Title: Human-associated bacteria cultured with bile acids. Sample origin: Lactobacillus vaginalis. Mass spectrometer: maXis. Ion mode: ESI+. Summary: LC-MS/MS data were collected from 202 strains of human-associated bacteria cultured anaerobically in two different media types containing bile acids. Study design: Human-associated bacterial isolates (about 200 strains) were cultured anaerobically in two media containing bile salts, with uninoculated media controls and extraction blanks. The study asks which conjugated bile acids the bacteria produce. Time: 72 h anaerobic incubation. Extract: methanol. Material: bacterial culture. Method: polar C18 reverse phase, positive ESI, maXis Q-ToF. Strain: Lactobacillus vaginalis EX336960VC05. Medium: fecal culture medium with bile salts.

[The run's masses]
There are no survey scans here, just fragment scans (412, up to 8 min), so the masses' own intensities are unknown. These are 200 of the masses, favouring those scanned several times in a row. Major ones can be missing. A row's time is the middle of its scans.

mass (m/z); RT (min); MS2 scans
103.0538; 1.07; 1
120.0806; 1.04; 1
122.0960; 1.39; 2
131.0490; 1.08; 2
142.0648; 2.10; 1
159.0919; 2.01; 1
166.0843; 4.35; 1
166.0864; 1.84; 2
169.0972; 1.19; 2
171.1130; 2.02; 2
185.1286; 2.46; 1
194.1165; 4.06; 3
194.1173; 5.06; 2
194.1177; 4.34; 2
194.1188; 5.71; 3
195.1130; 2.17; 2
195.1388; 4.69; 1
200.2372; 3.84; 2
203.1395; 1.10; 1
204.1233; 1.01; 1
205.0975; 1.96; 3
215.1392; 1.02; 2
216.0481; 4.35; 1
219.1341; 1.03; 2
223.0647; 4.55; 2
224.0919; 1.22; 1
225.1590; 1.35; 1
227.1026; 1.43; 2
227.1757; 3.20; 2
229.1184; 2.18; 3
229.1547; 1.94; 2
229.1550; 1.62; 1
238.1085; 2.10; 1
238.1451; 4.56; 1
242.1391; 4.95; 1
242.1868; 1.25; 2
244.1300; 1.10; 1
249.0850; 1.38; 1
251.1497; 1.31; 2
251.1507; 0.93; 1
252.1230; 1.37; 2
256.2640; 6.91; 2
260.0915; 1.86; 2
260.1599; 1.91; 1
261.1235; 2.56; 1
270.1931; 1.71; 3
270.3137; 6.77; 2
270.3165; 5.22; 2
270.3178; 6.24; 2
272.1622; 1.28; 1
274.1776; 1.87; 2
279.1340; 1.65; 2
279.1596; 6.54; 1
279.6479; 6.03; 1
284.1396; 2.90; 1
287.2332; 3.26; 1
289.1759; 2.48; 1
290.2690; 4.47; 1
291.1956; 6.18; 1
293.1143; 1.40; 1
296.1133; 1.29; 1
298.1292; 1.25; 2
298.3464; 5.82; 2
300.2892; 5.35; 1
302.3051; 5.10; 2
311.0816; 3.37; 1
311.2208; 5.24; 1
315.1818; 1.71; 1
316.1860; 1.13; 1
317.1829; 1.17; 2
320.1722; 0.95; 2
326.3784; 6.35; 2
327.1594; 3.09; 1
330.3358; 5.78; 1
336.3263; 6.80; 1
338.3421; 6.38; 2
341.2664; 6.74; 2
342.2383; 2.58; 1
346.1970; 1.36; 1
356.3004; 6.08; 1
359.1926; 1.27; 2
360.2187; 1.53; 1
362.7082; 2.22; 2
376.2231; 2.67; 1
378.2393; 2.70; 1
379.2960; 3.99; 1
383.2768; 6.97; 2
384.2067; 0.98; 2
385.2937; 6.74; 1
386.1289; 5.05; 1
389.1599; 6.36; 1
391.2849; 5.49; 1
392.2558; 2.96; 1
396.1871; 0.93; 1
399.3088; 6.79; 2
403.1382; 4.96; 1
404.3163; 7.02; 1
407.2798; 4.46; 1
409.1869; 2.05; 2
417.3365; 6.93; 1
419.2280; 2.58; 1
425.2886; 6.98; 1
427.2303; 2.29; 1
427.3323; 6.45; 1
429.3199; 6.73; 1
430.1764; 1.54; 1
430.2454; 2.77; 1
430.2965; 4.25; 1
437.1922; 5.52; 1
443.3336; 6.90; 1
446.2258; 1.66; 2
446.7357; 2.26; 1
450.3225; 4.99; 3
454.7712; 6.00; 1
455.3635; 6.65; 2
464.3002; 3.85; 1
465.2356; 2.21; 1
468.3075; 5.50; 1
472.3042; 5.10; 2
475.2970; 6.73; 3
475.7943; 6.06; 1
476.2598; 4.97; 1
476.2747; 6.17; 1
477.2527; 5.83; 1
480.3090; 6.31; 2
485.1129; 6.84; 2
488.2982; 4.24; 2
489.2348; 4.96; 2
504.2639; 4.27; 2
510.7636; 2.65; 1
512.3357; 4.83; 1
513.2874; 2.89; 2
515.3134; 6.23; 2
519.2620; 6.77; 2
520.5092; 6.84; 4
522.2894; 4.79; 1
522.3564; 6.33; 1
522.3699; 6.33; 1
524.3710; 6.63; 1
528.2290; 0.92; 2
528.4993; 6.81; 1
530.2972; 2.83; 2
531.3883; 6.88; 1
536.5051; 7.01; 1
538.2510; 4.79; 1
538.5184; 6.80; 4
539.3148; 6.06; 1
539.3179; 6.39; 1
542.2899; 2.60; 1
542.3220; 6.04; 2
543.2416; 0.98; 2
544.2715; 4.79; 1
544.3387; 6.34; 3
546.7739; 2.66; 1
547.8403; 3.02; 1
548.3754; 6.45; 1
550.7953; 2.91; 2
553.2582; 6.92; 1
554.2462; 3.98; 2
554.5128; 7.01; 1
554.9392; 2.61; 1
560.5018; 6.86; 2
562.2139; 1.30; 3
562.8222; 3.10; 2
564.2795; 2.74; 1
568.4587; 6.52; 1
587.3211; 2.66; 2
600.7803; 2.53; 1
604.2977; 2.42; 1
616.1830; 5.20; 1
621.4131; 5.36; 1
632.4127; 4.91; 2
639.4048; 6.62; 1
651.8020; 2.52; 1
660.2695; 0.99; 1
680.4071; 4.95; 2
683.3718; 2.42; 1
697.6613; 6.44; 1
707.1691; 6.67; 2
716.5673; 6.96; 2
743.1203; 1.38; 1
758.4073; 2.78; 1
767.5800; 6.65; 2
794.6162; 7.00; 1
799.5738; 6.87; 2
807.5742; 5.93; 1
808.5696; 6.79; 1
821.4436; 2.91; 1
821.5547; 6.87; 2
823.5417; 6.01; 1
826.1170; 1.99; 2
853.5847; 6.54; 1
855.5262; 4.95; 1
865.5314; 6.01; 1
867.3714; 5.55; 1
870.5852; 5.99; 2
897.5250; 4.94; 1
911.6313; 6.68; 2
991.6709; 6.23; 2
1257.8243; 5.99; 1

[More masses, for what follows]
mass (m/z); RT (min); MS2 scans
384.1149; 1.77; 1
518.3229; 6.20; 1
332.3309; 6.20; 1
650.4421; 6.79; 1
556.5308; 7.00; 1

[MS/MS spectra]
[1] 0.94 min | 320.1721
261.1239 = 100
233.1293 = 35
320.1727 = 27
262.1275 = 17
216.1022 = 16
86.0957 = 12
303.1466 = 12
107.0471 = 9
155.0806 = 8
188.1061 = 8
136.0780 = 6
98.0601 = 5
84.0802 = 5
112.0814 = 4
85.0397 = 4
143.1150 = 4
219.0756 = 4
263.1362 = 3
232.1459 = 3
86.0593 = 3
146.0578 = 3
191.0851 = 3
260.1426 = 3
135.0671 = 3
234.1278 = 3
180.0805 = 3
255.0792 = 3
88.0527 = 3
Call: [M+H]+ of C15H21N5O3; a weak lead is N=C(N)NCCCC1NC(=O)C(Cc2ccc(O)cc2)NC1=O or something close to it. Confidence 0.68.
Peak formulas, by exact mass: 84.0802 = C5H10N+; 85.0397 = C3H5N2O+; 86.0957 = C5H12N+; 98.0601 = C5H8NO+; 155.0806 = C7H11N2O2+; 188.1061 = C12H14NO+; 216.1022 = C13H14NO2+; 261.1239 = C14H17N2O3+; 320.1727 = precursor

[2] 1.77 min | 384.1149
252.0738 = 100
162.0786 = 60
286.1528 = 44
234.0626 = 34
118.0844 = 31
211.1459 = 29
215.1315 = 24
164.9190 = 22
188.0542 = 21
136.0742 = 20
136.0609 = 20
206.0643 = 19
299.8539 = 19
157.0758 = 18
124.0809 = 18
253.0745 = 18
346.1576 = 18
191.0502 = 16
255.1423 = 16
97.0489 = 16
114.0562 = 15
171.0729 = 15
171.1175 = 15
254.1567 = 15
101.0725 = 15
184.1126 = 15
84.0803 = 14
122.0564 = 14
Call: [M+H]+ of C14H17N5O8; best candidate, uncertain: S-N6-succinyladenosine, O=C(O)CC(Nc1ncnc2c1ncn2C1OC(CO)C(O)C1O)C(=O)O. Confidence 0.53.
Peak formulas, by exact mass: 84.0803 = C5H10N+; 136.0742 = C6H8N4+•; 157.0758 = C10H9N2+; 162.0786 = C9H10N2O+•; 188.0542 = C7H10NO5+; 252.0738 = C11H12N2O5+•
Ranked candidates for C14H17N5O8 [M+H]+: S-N6-succinyladenosine, O=C(O)CC(Nc1ncnc2c1ncn2C1OC(CO)C(O)C1O)C(=O)O: 53%; Nc1nc2c(c(=O)[nH]1)n(CC=CC(=O)O)c(=O)n2C1OC(CO)C(O)C1O: 5%; O=C(O)CN(CC(=O)O)c1ncnc2c1ncn2C1OC(CO)C(O)C1O: 4%; not listed: 38%

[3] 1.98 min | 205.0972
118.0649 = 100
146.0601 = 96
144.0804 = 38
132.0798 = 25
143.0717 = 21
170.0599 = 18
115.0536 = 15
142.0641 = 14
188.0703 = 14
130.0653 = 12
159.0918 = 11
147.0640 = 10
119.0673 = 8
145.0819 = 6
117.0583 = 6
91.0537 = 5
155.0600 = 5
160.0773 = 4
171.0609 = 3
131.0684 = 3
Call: Tryptophan, C11H12N2O2, [M+H]+, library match (level 2). SMILES NC(Cc1c[nH]c2ccccc12)C(=O)O.
Peak formulas, by exact mass: 91.0537 = C7H7+; 115.0536 = C9H7+; 118.0649 = C8H8N+ (piece *c1c[nH]c2ccccc12); 130.0653 = C9H8N+ indolylmethyl (quinolinium); 132.0798 = C9H10N+ (piece *Cc1c[nH]c2ccccc12); 142.0641 = C10H8N+; 143.0717 = C10H9N+•; 144.0804 = C10H10N+; 146.0601 = C9H8NO+; 159.0918 = C10H11N2+ tryptophan immonium; 170.0599 = C11H8NO+; 188.0703 = C11H10NO2+

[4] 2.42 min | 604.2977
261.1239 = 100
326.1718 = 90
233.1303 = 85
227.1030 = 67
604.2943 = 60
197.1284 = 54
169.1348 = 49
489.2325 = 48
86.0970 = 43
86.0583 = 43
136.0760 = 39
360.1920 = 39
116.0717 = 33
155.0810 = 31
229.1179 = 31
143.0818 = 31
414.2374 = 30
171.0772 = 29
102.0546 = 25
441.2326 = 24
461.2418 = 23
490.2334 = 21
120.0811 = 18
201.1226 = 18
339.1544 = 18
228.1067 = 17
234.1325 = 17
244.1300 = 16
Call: [M+H]+ of C29H41N5O9; a weak lead is beta-casochemotide-1, CC(C)C(NC(=O)C1CCCN1C(=O)C(N)Cc1ccc(O)cc1)C(=O)NC(CCC(=O)O)C(=O)N1CCCC1C(=O)O or something close to it. Confidence 0.63.
Peak formulas, by exact mass: 86.0970 = C5H12N+; 102.0546 = C4H8NO2+; 120.0811 = C8H10N+; 136.0760 = C8H10NO+; 143.0818 = C6H11N2O2+; 155.0810 = C7H11N2O2+; 197.1284 = C10H17N2O2+; 201.1226 = C9H17N2O3+; 227.1030 = C10H15N2O4+; 229.1179 = C10H17N2O4+; 261.1239 = C14H17N2O3+; 339.1544 = C16H23N2O6+; 360.1920 = C19H26N3O4+; 414.2374 = C23H32N3O4+; 441.2326 = C20H33N4O7+; 461.2418 = C28H33N2O4+; 489.2325 = C24H33N4O7+; 604.2943 = precursor

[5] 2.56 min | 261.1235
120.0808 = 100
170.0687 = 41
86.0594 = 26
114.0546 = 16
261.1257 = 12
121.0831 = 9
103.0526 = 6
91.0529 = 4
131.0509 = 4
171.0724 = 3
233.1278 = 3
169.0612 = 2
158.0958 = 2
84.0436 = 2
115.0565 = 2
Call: Formula C14H16N2O3, ion [M+H]+. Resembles cyclo(Phe-4-Hyp) (O=C1NC(Cc2ccccc2)C(=O)N2CC(O)CC12) but not peak for peak; possibly an isomer.
Peak formulas, by exact mass: 114.0546 = C5H8NO2+; 120.0808 = C8H10N+; 170.0687 = C7H10N2O3+•; 233.1278 = C13H17N2O2+; 261.1257 = precursor

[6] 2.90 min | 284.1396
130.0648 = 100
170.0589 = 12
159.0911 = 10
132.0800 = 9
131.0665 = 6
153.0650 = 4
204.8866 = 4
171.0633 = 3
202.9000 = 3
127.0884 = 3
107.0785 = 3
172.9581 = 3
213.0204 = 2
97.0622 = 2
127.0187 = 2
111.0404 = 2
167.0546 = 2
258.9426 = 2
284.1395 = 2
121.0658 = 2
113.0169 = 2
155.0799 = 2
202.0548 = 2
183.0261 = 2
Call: cyclo(L-Trp-L-Pro), O=C1NC(Cc2c[nH]c3ccccc23)C(=O)N2CCCC12 or a close isomer (C16H17N3O2, [M+H]+). Confidence 0.91. Likely class: Carboxylic acids and derivatives. This scan alone may not settle the call.
Peak formulas, by exact mass: 130.0648 = C9H8N+; 132.0800 = C9H10N+; 153.0650 = C7H9N2O2+; 159.0911 = C10H11N2+; 170.0589 = C11H8NO+; 284.1395 = precursor

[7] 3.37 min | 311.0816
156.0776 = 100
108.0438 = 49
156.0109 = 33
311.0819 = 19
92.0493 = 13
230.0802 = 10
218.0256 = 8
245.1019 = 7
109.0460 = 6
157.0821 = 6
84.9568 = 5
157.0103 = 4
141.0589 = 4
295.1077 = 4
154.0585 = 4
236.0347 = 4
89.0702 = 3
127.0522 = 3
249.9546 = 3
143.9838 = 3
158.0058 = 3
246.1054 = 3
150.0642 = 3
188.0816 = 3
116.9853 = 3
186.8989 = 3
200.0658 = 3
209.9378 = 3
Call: [M+H]+ of C12H14N4O4S, probably Sulfadimethoxine, COc1cc(NS(=O)(=O)c2ccc(N)cc2)nc(OC)n1. Confidence 0.77.
Peak formulas, by exact mass: 92.0493 = C6H6N+ (piece *c1ccc(N)cc1); 108.0438 = C6H6NO+; 156.0109 = C6H6NO2S+ (piece *S(=O)(=O)c1ccc(N)cc1); 218.0256 = C11H8NO2S+; 245.1019 = C12H13N4O2+; 311.0819 = precursor
Ranked candidates for C12H14N4O4S [M+H]+: Sulfadimethoxine, COc1cc(NS(=O)(=O)c2ccc(N)cc2)nc(OC)n1: 77%; sulphamoprine, COc1cc(OC)nc(NS(=O)(=O)c2ccc(N)cc2)n1: 9%; Sulfadoxine, COc1ncnc(NS(=O)(=O)c2ccc(N)cc2)c1OC: 5%; not listed: 9%

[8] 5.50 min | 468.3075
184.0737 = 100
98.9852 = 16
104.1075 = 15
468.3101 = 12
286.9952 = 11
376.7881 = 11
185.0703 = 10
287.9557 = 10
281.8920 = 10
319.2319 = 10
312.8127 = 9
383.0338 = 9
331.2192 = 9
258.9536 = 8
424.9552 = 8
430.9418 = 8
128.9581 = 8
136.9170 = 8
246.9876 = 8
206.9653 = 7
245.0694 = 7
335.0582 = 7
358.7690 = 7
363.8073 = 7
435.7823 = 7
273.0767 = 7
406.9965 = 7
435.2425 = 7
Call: Lipid: LPC 14:0 (C22H46NO7P, [M+H]+).
Peak formulas, by exact mass: 104.1075 = C5H14NO+; 184.0737 = C5H15NO4P+; 468.3101 = precursor

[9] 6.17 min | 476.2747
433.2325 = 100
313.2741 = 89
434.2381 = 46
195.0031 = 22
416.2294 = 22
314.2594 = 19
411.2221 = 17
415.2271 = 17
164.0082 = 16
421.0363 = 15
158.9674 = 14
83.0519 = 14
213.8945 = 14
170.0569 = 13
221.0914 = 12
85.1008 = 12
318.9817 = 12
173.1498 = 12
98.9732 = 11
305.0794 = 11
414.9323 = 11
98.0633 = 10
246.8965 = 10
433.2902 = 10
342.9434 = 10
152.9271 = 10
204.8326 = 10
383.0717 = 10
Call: A weak lead: LPE 16:0, C21H44NO7P, [M+Na]+. Confidence 0.51.
Peak formulas, by exact mass: 85.1008 = C6H13+; 164.0082 = C2H8NNaO4P+; 195.0031 = C3H9NaO6P+; 221.0914 = C7H19NaO4P+; 313.2741 = C19H37O3+; 433.2325 = C19H39NaO7P+

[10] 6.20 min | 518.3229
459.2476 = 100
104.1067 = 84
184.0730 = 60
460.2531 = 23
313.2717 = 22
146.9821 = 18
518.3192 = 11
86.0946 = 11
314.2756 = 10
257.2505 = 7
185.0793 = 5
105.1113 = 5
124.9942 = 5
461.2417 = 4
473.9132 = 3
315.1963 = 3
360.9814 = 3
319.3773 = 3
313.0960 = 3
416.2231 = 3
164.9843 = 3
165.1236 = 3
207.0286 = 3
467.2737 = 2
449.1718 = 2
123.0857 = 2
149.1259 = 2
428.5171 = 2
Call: Tentative: LPC 16:0 (C24H50NO7P, [M+Na]+). The spectrum gives chain length, not branching or attachment site.
Peak formulas, by exact mass: 104.1067 = C5H14NO+; 146.9821 = C2H5NaO4P+; 313.2717 = C19H37O3+; 459.2476 = C21H41NaO7P+; 518.3192 = precursor

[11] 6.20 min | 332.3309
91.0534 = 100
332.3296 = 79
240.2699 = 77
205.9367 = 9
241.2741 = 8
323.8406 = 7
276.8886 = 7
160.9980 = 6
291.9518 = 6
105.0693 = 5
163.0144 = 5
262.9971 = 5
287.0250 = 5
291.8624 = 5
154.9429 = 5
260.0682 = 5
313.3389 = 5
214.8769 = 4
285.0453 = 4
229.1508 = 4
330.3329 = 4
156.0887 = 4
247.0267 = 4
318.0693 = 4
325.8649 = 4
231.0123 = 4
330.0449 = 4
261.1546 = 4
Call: [M]+ of C23H42N; a weak lead is Benzyl-dimethyl-tetradecylammonium, CCCCCCCCCCCCCC[N+](C)(C)Cc1ccccc1 or something close to it. Confidence 0.52. Likely class: Benzene and substituted derivatives. This scan alone may not settle the call.
Peak formulas, by exact mass: 91.0534 = C7H7+; 105.0693 = C8H9+; 332.3296 = precursor

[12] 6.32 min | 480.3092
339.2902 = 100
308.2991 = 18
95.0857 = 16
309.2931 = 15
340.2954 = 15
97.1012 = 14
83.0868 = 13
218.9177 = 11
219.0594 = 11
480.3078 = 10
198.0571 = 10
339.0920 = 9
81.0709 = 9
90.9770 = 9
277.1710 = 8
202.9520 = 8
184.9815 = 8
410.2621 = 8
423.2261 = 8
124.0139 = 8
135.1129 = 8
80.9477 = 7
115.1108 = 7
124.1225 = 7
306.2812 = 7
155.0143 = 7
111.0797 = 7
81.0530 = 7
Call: Level 3: LPE 18:1 | C23H46NO7P | [M+H]+.
Peak formulas, by exact mass: 95.0857 = C7H11+; 97.1012 = C7H13+; 111.0797 = C7H11O+; 115.1108 = C7H15O+; 339.2902 = C21H39O3+; 480.3078 = precursor

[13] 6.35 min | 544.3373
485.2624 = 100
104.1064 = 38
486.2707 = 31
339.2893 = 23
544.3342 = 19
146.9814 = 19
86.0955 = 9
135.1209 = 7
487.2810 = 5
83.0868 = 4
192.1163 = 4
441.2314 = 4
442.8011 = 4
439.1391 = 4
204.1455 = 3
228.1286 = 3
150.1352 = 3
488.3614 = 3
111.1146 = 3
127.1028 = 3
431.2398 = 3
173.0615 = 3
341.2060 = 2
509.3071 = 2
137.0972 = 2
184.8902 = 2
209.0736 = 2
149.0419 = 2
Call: Level 3: C26H52NO7P | [M+Na]+ | LPC 18:1 or isomer.
Peak formulas, by exact mass: 86.0955 = C5H12N+; 104.1064 = C5H14NO+; 146.9814 = C2H5NaO4P+; 339.2893 = C21H39O3+; 485.2624 = C23H43NaO7P+; 544.3342 = precursor

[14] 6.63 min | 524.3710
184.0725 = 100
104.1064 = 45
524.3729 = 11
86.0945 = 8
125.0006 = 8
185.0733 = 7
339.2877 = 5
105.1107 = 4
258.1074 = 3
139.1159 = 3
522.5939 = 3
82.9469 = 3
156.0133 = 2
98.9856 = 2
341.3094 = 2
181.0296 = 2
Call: Fragments are those of a lysophosphatidylcholine. Mass fits LPC 18:0, C26H54NO7P, as [M+H]+.
Peak formulas, by exact mass: 104.1064 = C5H14NO+; 184.0725 = C5H15NO4P+; 339.2877 = C21H39O3+; 524.3729 = precursor

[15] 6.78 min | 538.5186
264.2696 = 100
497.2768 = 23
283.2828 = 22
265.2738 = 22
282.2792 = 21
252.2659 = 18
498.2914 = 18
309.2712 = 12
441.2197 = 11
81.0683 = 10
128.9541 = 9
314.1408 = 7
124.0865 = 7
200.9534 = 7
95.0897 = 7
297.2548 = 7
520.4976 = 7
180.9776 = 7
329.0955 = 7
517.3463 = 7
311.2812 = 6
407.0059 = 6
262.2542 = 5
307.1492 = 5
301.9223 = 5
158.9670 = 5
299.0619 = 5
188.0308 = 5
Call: ceramide; Cer 18:1;O2/16:0; C34H67NO3; [M+H]+.
Peak formulas, by exact mass: 282.2792 = C18H36NO+

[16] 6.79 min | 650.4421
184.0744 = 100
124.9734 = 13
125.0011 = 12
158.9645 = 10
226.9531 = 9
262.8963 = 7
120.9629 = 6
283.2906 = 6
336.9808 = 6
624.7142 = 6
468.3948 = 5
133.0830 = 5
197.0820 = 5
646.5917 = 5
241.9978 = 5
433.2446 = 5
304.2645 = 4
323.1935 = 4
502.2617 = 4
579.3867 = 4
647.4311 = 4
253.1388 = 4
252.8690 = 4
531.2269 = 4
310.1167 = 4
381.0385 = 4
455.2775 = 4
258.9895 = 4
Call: A weak lead: PC 25:1;O, C33H64NO9P, [M+H]+. Confidence 0.60.
Peak formulas, by exact mass: 304.2645 = C20H34NO+

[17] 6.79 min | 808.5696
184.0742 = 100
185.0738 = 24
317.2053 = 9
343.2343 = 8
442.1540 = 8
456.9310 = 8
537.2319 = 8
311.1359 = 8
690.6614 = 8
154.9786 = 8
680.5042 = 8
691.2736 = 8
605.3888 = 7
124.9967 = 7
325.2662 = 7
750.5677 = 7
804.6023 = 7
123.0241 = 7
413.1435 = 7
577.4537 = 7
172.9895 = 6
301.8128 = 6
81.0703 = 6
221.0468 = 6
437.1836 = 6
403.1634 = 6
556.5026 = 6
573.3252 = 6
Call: [M+H]+ of C42H82NO11P; a weak lead is CCCCCCCCCCCCCCCC(=O)OCC(COP(=O)([O-])OCC[N+](C)(C)C)OC(=O)CCCCCCCC1OOC(CCCCCCCC)O1 or something close to it. Confidence 0.68.
Peak formulas, by exact mass: 81.0703 = C6H9+; 403.1634 = C22H28O5P+

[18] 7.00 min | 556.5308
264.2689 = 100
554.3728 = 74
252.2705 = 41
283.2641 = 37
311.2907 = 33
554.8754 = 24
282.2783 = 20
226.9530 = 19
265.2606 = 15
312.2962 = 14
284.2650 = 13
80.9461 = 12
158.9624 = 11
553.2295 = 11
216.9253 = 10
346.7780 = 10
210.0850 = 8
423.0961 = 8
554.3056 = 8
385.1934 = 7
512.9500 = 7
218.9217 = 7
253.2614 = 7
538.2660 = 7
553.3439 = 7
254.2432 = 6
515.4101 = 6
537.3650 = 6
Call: A weak lead: Cer 34:0;O3, C34H69NO4, [M+H]+. Some main peaks are unassigned, so the spectrum may be mixed.

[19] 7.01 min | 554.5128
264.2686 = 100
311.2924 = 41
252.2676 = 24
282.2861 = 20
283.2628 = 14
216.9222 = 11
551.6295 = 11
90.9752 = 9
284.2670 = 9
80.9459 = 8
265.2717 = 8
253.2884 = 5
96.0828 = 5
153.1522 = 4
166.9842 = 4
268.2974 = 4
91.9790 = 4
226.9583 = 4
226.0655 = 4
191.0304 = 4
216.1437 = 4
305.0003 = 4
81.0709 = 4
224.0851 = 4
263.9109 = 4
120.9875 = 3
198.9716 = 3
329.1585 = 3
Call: Probably Cer 34:1;O3, C34H67NO4, as [M+H]+. Confidence 0.74.
Peak formulas, by exact mass: 252.2676 = C17H34N+; 253.2884 = C18H37+; 264.2686 = C18H34N+; 283.2628 = C18H35O2+; 311.2924 = C20H39O2+

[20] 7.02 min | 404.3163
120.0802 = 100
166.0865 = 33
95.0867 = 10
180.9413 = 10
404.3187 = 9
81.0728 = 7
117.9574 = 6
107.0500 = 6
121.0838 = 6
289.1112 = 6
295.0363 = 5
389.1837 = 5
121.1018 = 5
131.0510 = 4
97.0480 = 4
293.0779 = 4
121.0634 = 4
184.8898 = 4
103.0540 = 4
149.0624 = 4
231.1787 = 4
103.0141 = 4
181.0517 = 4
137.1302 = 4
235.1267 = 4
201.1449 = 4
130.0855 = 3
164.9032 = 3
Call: Likely Phe-C16:0, CCCCCCCCCCCCCCCC(=O)NC(Cc1ccccc1)C(=O)O or a close isomer (C25H41NO3, [M+H]+). Confidence 0.74.
Peak formulas, by exact mass: 120.0802 = C8H10N+; 121.1018 = C9H13+; 166.0865 = C9H12NO2+; 404.3187 = precursor
Ranked candidates for C25H41NO3 [M+H]+: Phe-C16:0, CCCCCCCCCCCCCCCC(=O)NC(Cc1ccccc1)C(=O)O: 45%; not listed: 55%

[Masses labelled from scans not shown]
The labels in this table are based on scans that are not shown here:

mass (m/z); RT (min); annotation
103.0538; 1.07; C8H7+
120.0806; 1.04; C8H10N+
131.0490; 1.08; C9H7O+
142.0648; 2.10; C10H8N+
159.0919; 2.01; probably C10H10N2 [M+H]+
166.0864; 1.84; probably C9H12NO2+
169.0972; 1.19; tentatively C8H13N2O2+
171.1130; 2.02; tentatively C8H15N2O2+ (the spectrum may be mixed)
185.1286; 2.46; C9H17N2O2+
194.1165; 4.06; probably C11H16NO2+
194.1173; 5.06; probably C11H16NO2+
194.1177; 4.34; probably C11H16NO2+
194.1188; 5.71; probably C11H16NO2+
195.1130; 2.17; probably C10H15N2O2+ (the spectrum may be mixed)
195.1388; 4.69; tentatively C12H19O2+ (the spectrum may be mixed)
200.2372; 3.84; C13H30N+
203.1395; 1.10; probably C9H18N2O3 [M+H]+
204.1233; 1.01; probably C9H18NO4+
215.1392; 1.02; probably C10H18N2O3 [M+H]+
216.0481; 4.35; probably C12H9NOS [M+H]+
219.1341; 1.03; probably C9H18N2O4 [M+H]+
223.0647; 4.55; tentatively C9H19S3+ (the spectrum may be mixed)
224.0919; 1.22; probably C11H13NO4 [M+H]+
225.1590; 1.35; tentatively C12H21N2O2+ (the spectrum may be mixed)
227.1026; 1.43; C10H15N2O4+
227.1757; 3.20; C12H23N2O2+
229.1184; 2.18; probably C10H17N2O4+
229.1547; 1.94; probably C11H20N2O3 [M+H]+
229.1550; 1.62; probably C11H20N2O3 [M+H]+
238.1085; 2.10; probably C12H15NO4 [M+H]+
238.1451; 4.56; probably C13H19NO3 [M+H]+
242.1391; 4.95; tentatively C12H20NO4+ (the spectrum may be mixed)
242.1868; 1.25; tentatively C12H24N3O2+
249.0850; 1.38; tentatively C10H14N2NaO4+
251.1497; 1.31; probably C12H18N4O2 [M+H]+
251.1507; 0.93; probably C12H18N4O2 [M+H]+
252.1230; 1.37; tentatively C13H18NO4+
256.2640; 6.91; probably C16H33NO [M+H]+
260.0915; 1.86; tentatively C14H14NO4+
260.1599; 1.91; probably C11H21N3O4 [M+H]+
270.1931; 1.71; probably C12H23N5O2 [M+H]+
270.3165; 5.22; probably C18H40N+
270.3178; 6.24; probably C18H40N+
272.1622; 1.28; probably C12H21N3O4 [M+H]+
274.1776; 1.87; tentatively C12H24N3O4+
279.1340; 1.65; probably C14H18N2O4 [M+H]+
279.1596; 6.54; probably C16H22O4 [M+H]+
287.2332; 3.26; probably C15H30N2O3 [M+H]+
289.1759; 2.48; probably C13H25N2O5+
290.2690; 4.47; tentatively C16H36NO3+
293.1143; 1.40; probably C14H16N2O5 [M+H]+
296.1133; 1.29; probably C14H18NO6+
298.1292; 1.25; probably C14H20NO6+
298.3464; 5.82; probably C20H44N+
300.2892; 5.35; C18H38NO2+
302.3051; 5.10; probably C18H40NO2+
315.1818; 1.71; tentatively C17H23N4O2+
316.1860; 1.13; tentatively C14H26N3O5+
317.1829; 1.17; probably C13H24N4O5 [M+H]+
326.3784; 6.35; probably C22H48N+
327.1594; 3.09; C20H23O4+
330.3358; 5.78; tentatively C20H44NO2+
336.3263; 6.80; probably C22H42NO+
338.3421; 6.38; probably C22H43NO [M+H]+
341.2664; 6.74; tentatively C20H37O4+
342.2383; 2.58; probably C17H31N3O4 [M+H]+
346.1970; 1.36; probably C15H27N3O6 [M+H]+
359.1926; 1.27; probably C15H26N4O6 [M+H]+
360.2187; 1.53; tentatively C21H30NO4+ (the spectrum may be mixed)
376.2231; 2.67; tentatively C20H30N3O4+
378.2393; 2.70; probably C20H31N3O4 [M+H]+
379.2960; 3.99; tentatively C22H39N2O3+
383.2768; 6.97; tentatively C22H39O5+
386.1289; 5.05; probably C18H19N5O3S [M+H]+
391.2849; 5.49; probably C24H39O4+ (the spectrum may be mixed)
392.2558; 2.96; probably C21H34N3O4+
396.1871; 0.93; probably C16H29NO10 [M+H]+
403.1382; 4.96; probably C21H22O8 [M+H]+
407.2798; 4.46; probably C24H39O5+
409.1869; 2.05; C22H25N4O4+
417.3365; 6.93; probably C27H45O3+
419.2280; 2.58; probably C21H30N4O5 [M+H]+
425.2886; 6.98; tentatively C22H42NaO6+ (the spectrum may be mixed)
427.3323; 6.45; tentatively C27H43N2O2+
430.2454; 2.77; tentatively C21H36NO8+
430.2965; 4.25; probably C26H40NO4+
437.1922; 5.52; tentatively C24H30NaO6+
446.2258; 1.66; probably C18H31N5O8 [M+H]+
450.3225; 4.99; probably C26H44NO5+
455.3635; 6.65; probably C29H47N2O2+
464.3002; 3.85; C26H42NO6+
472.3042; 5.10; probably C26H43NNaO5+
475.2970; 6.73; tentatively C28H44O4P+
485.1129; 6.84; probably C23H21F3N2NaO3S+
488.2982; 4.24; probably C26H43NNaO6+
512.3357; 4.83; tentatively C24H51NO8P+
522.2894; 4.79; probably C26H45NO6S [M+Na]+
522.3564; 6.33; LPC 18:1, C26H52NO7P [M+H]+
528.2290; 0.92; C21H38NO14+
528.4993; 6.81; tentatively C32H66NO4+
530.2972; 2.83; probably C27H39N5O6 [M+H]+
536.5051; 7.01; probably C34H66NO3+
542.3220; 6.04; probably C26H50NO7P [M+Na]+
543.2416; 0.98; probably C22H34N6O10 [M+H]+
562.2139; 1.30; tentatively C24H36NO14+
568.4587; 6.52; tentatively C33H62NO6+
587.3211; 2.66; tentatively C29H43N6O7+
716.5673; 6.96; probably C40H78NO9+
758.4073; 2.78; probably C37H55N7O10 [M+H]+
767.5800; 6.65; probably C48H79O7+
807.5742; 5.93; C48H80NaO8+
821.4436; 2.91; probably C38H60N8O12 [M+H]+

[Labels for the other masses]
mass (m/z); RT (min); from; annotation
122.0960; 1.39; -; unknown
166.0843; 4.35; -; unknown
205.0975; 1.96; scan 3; putatively Tryptophan, C11H12N2O2 [M+H]+
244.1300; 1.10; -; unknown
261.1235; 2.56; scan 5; tentatively cyclo(Phe-4-Hyp) or an isomer, C14H16N2O3 [M+H]+
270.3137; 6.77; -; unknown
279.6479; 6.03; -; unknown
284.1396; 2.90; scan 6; likely cyclo(L-Trp-L-Pro) or an isomer, C16H17N3O2 [M+H]+
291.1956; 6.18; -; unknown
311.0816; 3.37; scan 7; likely Sulfadimethoxine, C12H14N4O4S [M+H]+, often an added standard
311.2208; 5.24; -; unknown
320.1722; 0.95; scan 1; tentatively N=C(N)NCCCC1NC(=O)C(Cc2ccc(O)cc2)NC1=O or an isomer, C15H21N5O3 [M+H]+
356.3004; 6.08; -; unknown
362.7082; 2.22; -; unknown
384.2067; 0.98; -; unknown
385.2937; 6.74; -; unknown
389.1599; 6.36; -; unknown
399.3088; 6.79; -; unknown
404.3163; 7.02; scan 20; likely Phe-C16:0 or an isomer, C25H41NO3 [M+H]+
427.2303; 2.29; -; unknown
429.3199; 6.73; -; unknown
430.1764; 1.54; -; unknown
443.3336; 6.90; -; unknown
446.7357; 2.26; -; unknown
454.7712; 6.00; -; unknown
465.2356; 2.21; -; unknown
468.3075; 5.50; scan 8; LPC 14:0, C22H46NO7P [M+H]+
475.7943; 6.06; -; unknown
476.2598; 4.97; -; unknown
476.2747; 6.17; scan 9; tentatively LPE 16:0, C21H44NO7P [M+Na]+
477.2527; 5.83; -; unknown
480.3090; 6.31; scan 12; LPE 18:1, C23H46NO7P [M+H]+
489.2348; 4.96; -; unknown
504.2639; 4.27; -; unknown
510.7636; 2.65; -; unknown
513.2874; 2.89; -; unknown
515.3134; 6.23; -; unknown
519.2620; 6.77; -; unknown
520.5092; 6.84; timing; probably [M+H-H2O]+ of the molecule that gives 538.5184 (Cer 18:1;O2/16:0)
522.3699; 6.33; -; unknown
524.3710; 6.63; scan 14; LPC 18:0, C26H54NO7P [M+H]+
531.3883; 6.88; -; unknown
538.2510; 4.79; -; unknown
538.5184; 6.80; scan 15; Cer 18:1;O2/16:0, C34H67NO3 [M+H]+
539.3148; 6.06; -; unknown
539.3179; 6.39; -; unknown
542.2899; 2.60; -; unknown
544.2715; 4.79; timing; probably [M+2Na-H]+ of the molecule that gives 522.2894 (C26H45NO6S)
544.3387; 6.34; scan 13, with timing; probably [M+Na]+ of the molecule that gives 522.3564 (LPC 18:1)
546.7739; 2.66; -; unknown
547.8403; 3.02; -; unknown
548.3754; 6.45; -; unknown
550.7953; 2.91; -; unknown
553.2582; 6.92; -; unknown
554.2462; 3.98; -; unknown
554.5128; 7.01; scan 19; likely Cer 34:1;O3, C34H67NO4 [M+H]+
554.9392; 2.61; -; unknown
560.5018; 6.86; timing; probably [M+Na]+ of the molecule that gives 538.5184 (Cer 18:1;O2/16:0)
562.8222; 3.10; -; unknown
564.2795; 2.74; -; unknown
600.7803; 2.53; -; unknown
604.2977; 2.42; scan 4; tentatively beta-casochemotide-1 or an isomer, C29H41N5O9 [M+H]+
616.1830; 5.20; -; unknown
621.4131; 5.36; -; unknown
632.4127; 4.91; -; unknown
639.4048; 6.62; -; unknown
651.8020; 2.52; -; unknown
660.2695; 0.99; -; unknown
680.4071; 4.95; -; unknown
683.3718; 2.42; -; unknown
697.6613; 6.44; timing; probably [2M+Na]+ of the molecule that gives 338.3421 (C22H43NO)
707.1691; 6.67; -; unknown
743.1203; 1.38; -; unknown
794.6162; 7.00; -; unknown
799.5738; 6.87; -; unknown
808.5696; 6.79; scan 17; tentatively CCCCCCCCCCCCCCCC(=O)OCC(COP(=O)([O-])OCC[N+](C)(C)C)OC(=O)CCCCCCCC1OOC(CCCCCCCC)O1 or an isomer, C42H82NO11P [M+H]+
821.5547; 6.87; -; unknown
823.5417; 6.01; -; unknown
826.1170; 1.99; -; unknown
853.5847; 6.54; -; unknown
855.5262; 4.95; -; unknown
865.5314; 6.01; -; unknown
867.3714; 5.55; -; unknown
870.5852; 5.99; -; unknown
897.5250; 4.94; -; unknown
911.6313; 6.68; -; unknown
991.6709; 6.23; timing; probably [2M+H]+ of the molecule that gives 518.3229 (tentatively LPC 16:0 or an isomer)
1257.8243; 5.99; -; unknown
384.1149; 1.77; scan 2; tentatively S-N6-succinyladenosine, C14H17N5O8 [M+H]+
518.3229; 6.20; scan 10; tentatively LPC 16:0 or an isomer, C24H50NO7P [M+Na]+
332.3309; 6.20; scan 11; tentatively Benzyl-dimethyl-tetradecylammonium or an isomer, C23H42N [M]+, usually a lab contaminant
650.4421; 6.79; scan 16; tentatively PC 25:1;O, C33H64NO9P [M+H]+
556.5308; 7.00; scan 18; tentatively Cer 34:0;O3, C34H69NO4 [M+H]+ (the spectrum may be mixed)

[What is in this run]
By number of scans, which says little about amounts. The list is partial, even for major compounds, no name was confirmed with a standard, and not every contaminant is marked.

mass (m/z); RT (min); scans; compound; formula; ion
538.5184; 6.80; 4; Cer 18:1;O2/16:0; C34H67NO3; [M+H]+
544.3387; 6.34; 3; LPC 18:1; C26H52NO7P; probably [M+Na]+
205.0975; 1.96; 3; putatively Tryptophan; C11H12N2O2; [M+H]+
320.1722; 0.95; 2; tentatively N=C(N)NCCCC1NC(=O)C(Cc2ccc(O)cc2)NC1=O or an isomer; C15H21N5O3; [M+H]+
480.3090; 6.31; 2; LPE 18:1; C23H46NO7P; [M+H]+
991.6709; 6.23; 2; tentatively LPC 16:0 or an isomer; C24H50NO7P; probably [2M+H]+
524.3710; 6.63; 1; LPC 18:0; C26H54NO7P; [M+H]+
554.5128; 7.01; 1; likely Cer 34:1;O3; C34H67NO4; [M+H]+
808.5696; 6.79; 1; tentatively CCCCCCCCCCCCCCCC(=O)OCC(COP(=O)([O-])OCC[N+](C)(C)C)OC(=O)CCCCCCCC1OOC(CCCCCCCC)O1 or an isomer; C42H82NO11P; [M+H]+
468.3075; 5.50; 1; LPC 14:0; C22H46NO7P; [M+H]+
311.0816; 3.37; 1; likely Sulfadimethoxine, often an added standard; C12H14N4O4S; [M+H]+
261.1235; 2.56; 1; tentatively cyclo(Phe-4-Hyp) or an isomer; C14H16N2O3; [M+H]+
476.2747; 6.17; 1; tentatively LPE 16:0; C21H44NO7P; [M+Na]+
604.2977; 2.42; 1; tentatively beta-casochemotide-1 or an isomer; C29H41N5O9; [M+H]+
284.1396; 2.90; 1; likely cyclo(L-Trp-L-Pro) or an isomer; C16H17N3O2; [M+H]+
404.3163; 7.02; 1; likely Phe-C16:0 or an isomer; C25H41NO3; [M+H]+
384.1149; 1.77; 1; tentatively S-N6-succinyladenosine; C14H17N5O8; [M+H]+
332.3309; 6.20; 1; tentatively Benzyl-dimethyl-tetradecylammonium or an isomer, usually a lab contaminant; C23H42N; [M]+
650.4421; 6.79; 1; tentatively PC 25:1;O; C33H64NO9P; [M+H]+
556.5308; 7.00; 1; tentatively Cer 34:0;O3 (the spectrum may be mixed); C34H69NO4; [M+H]+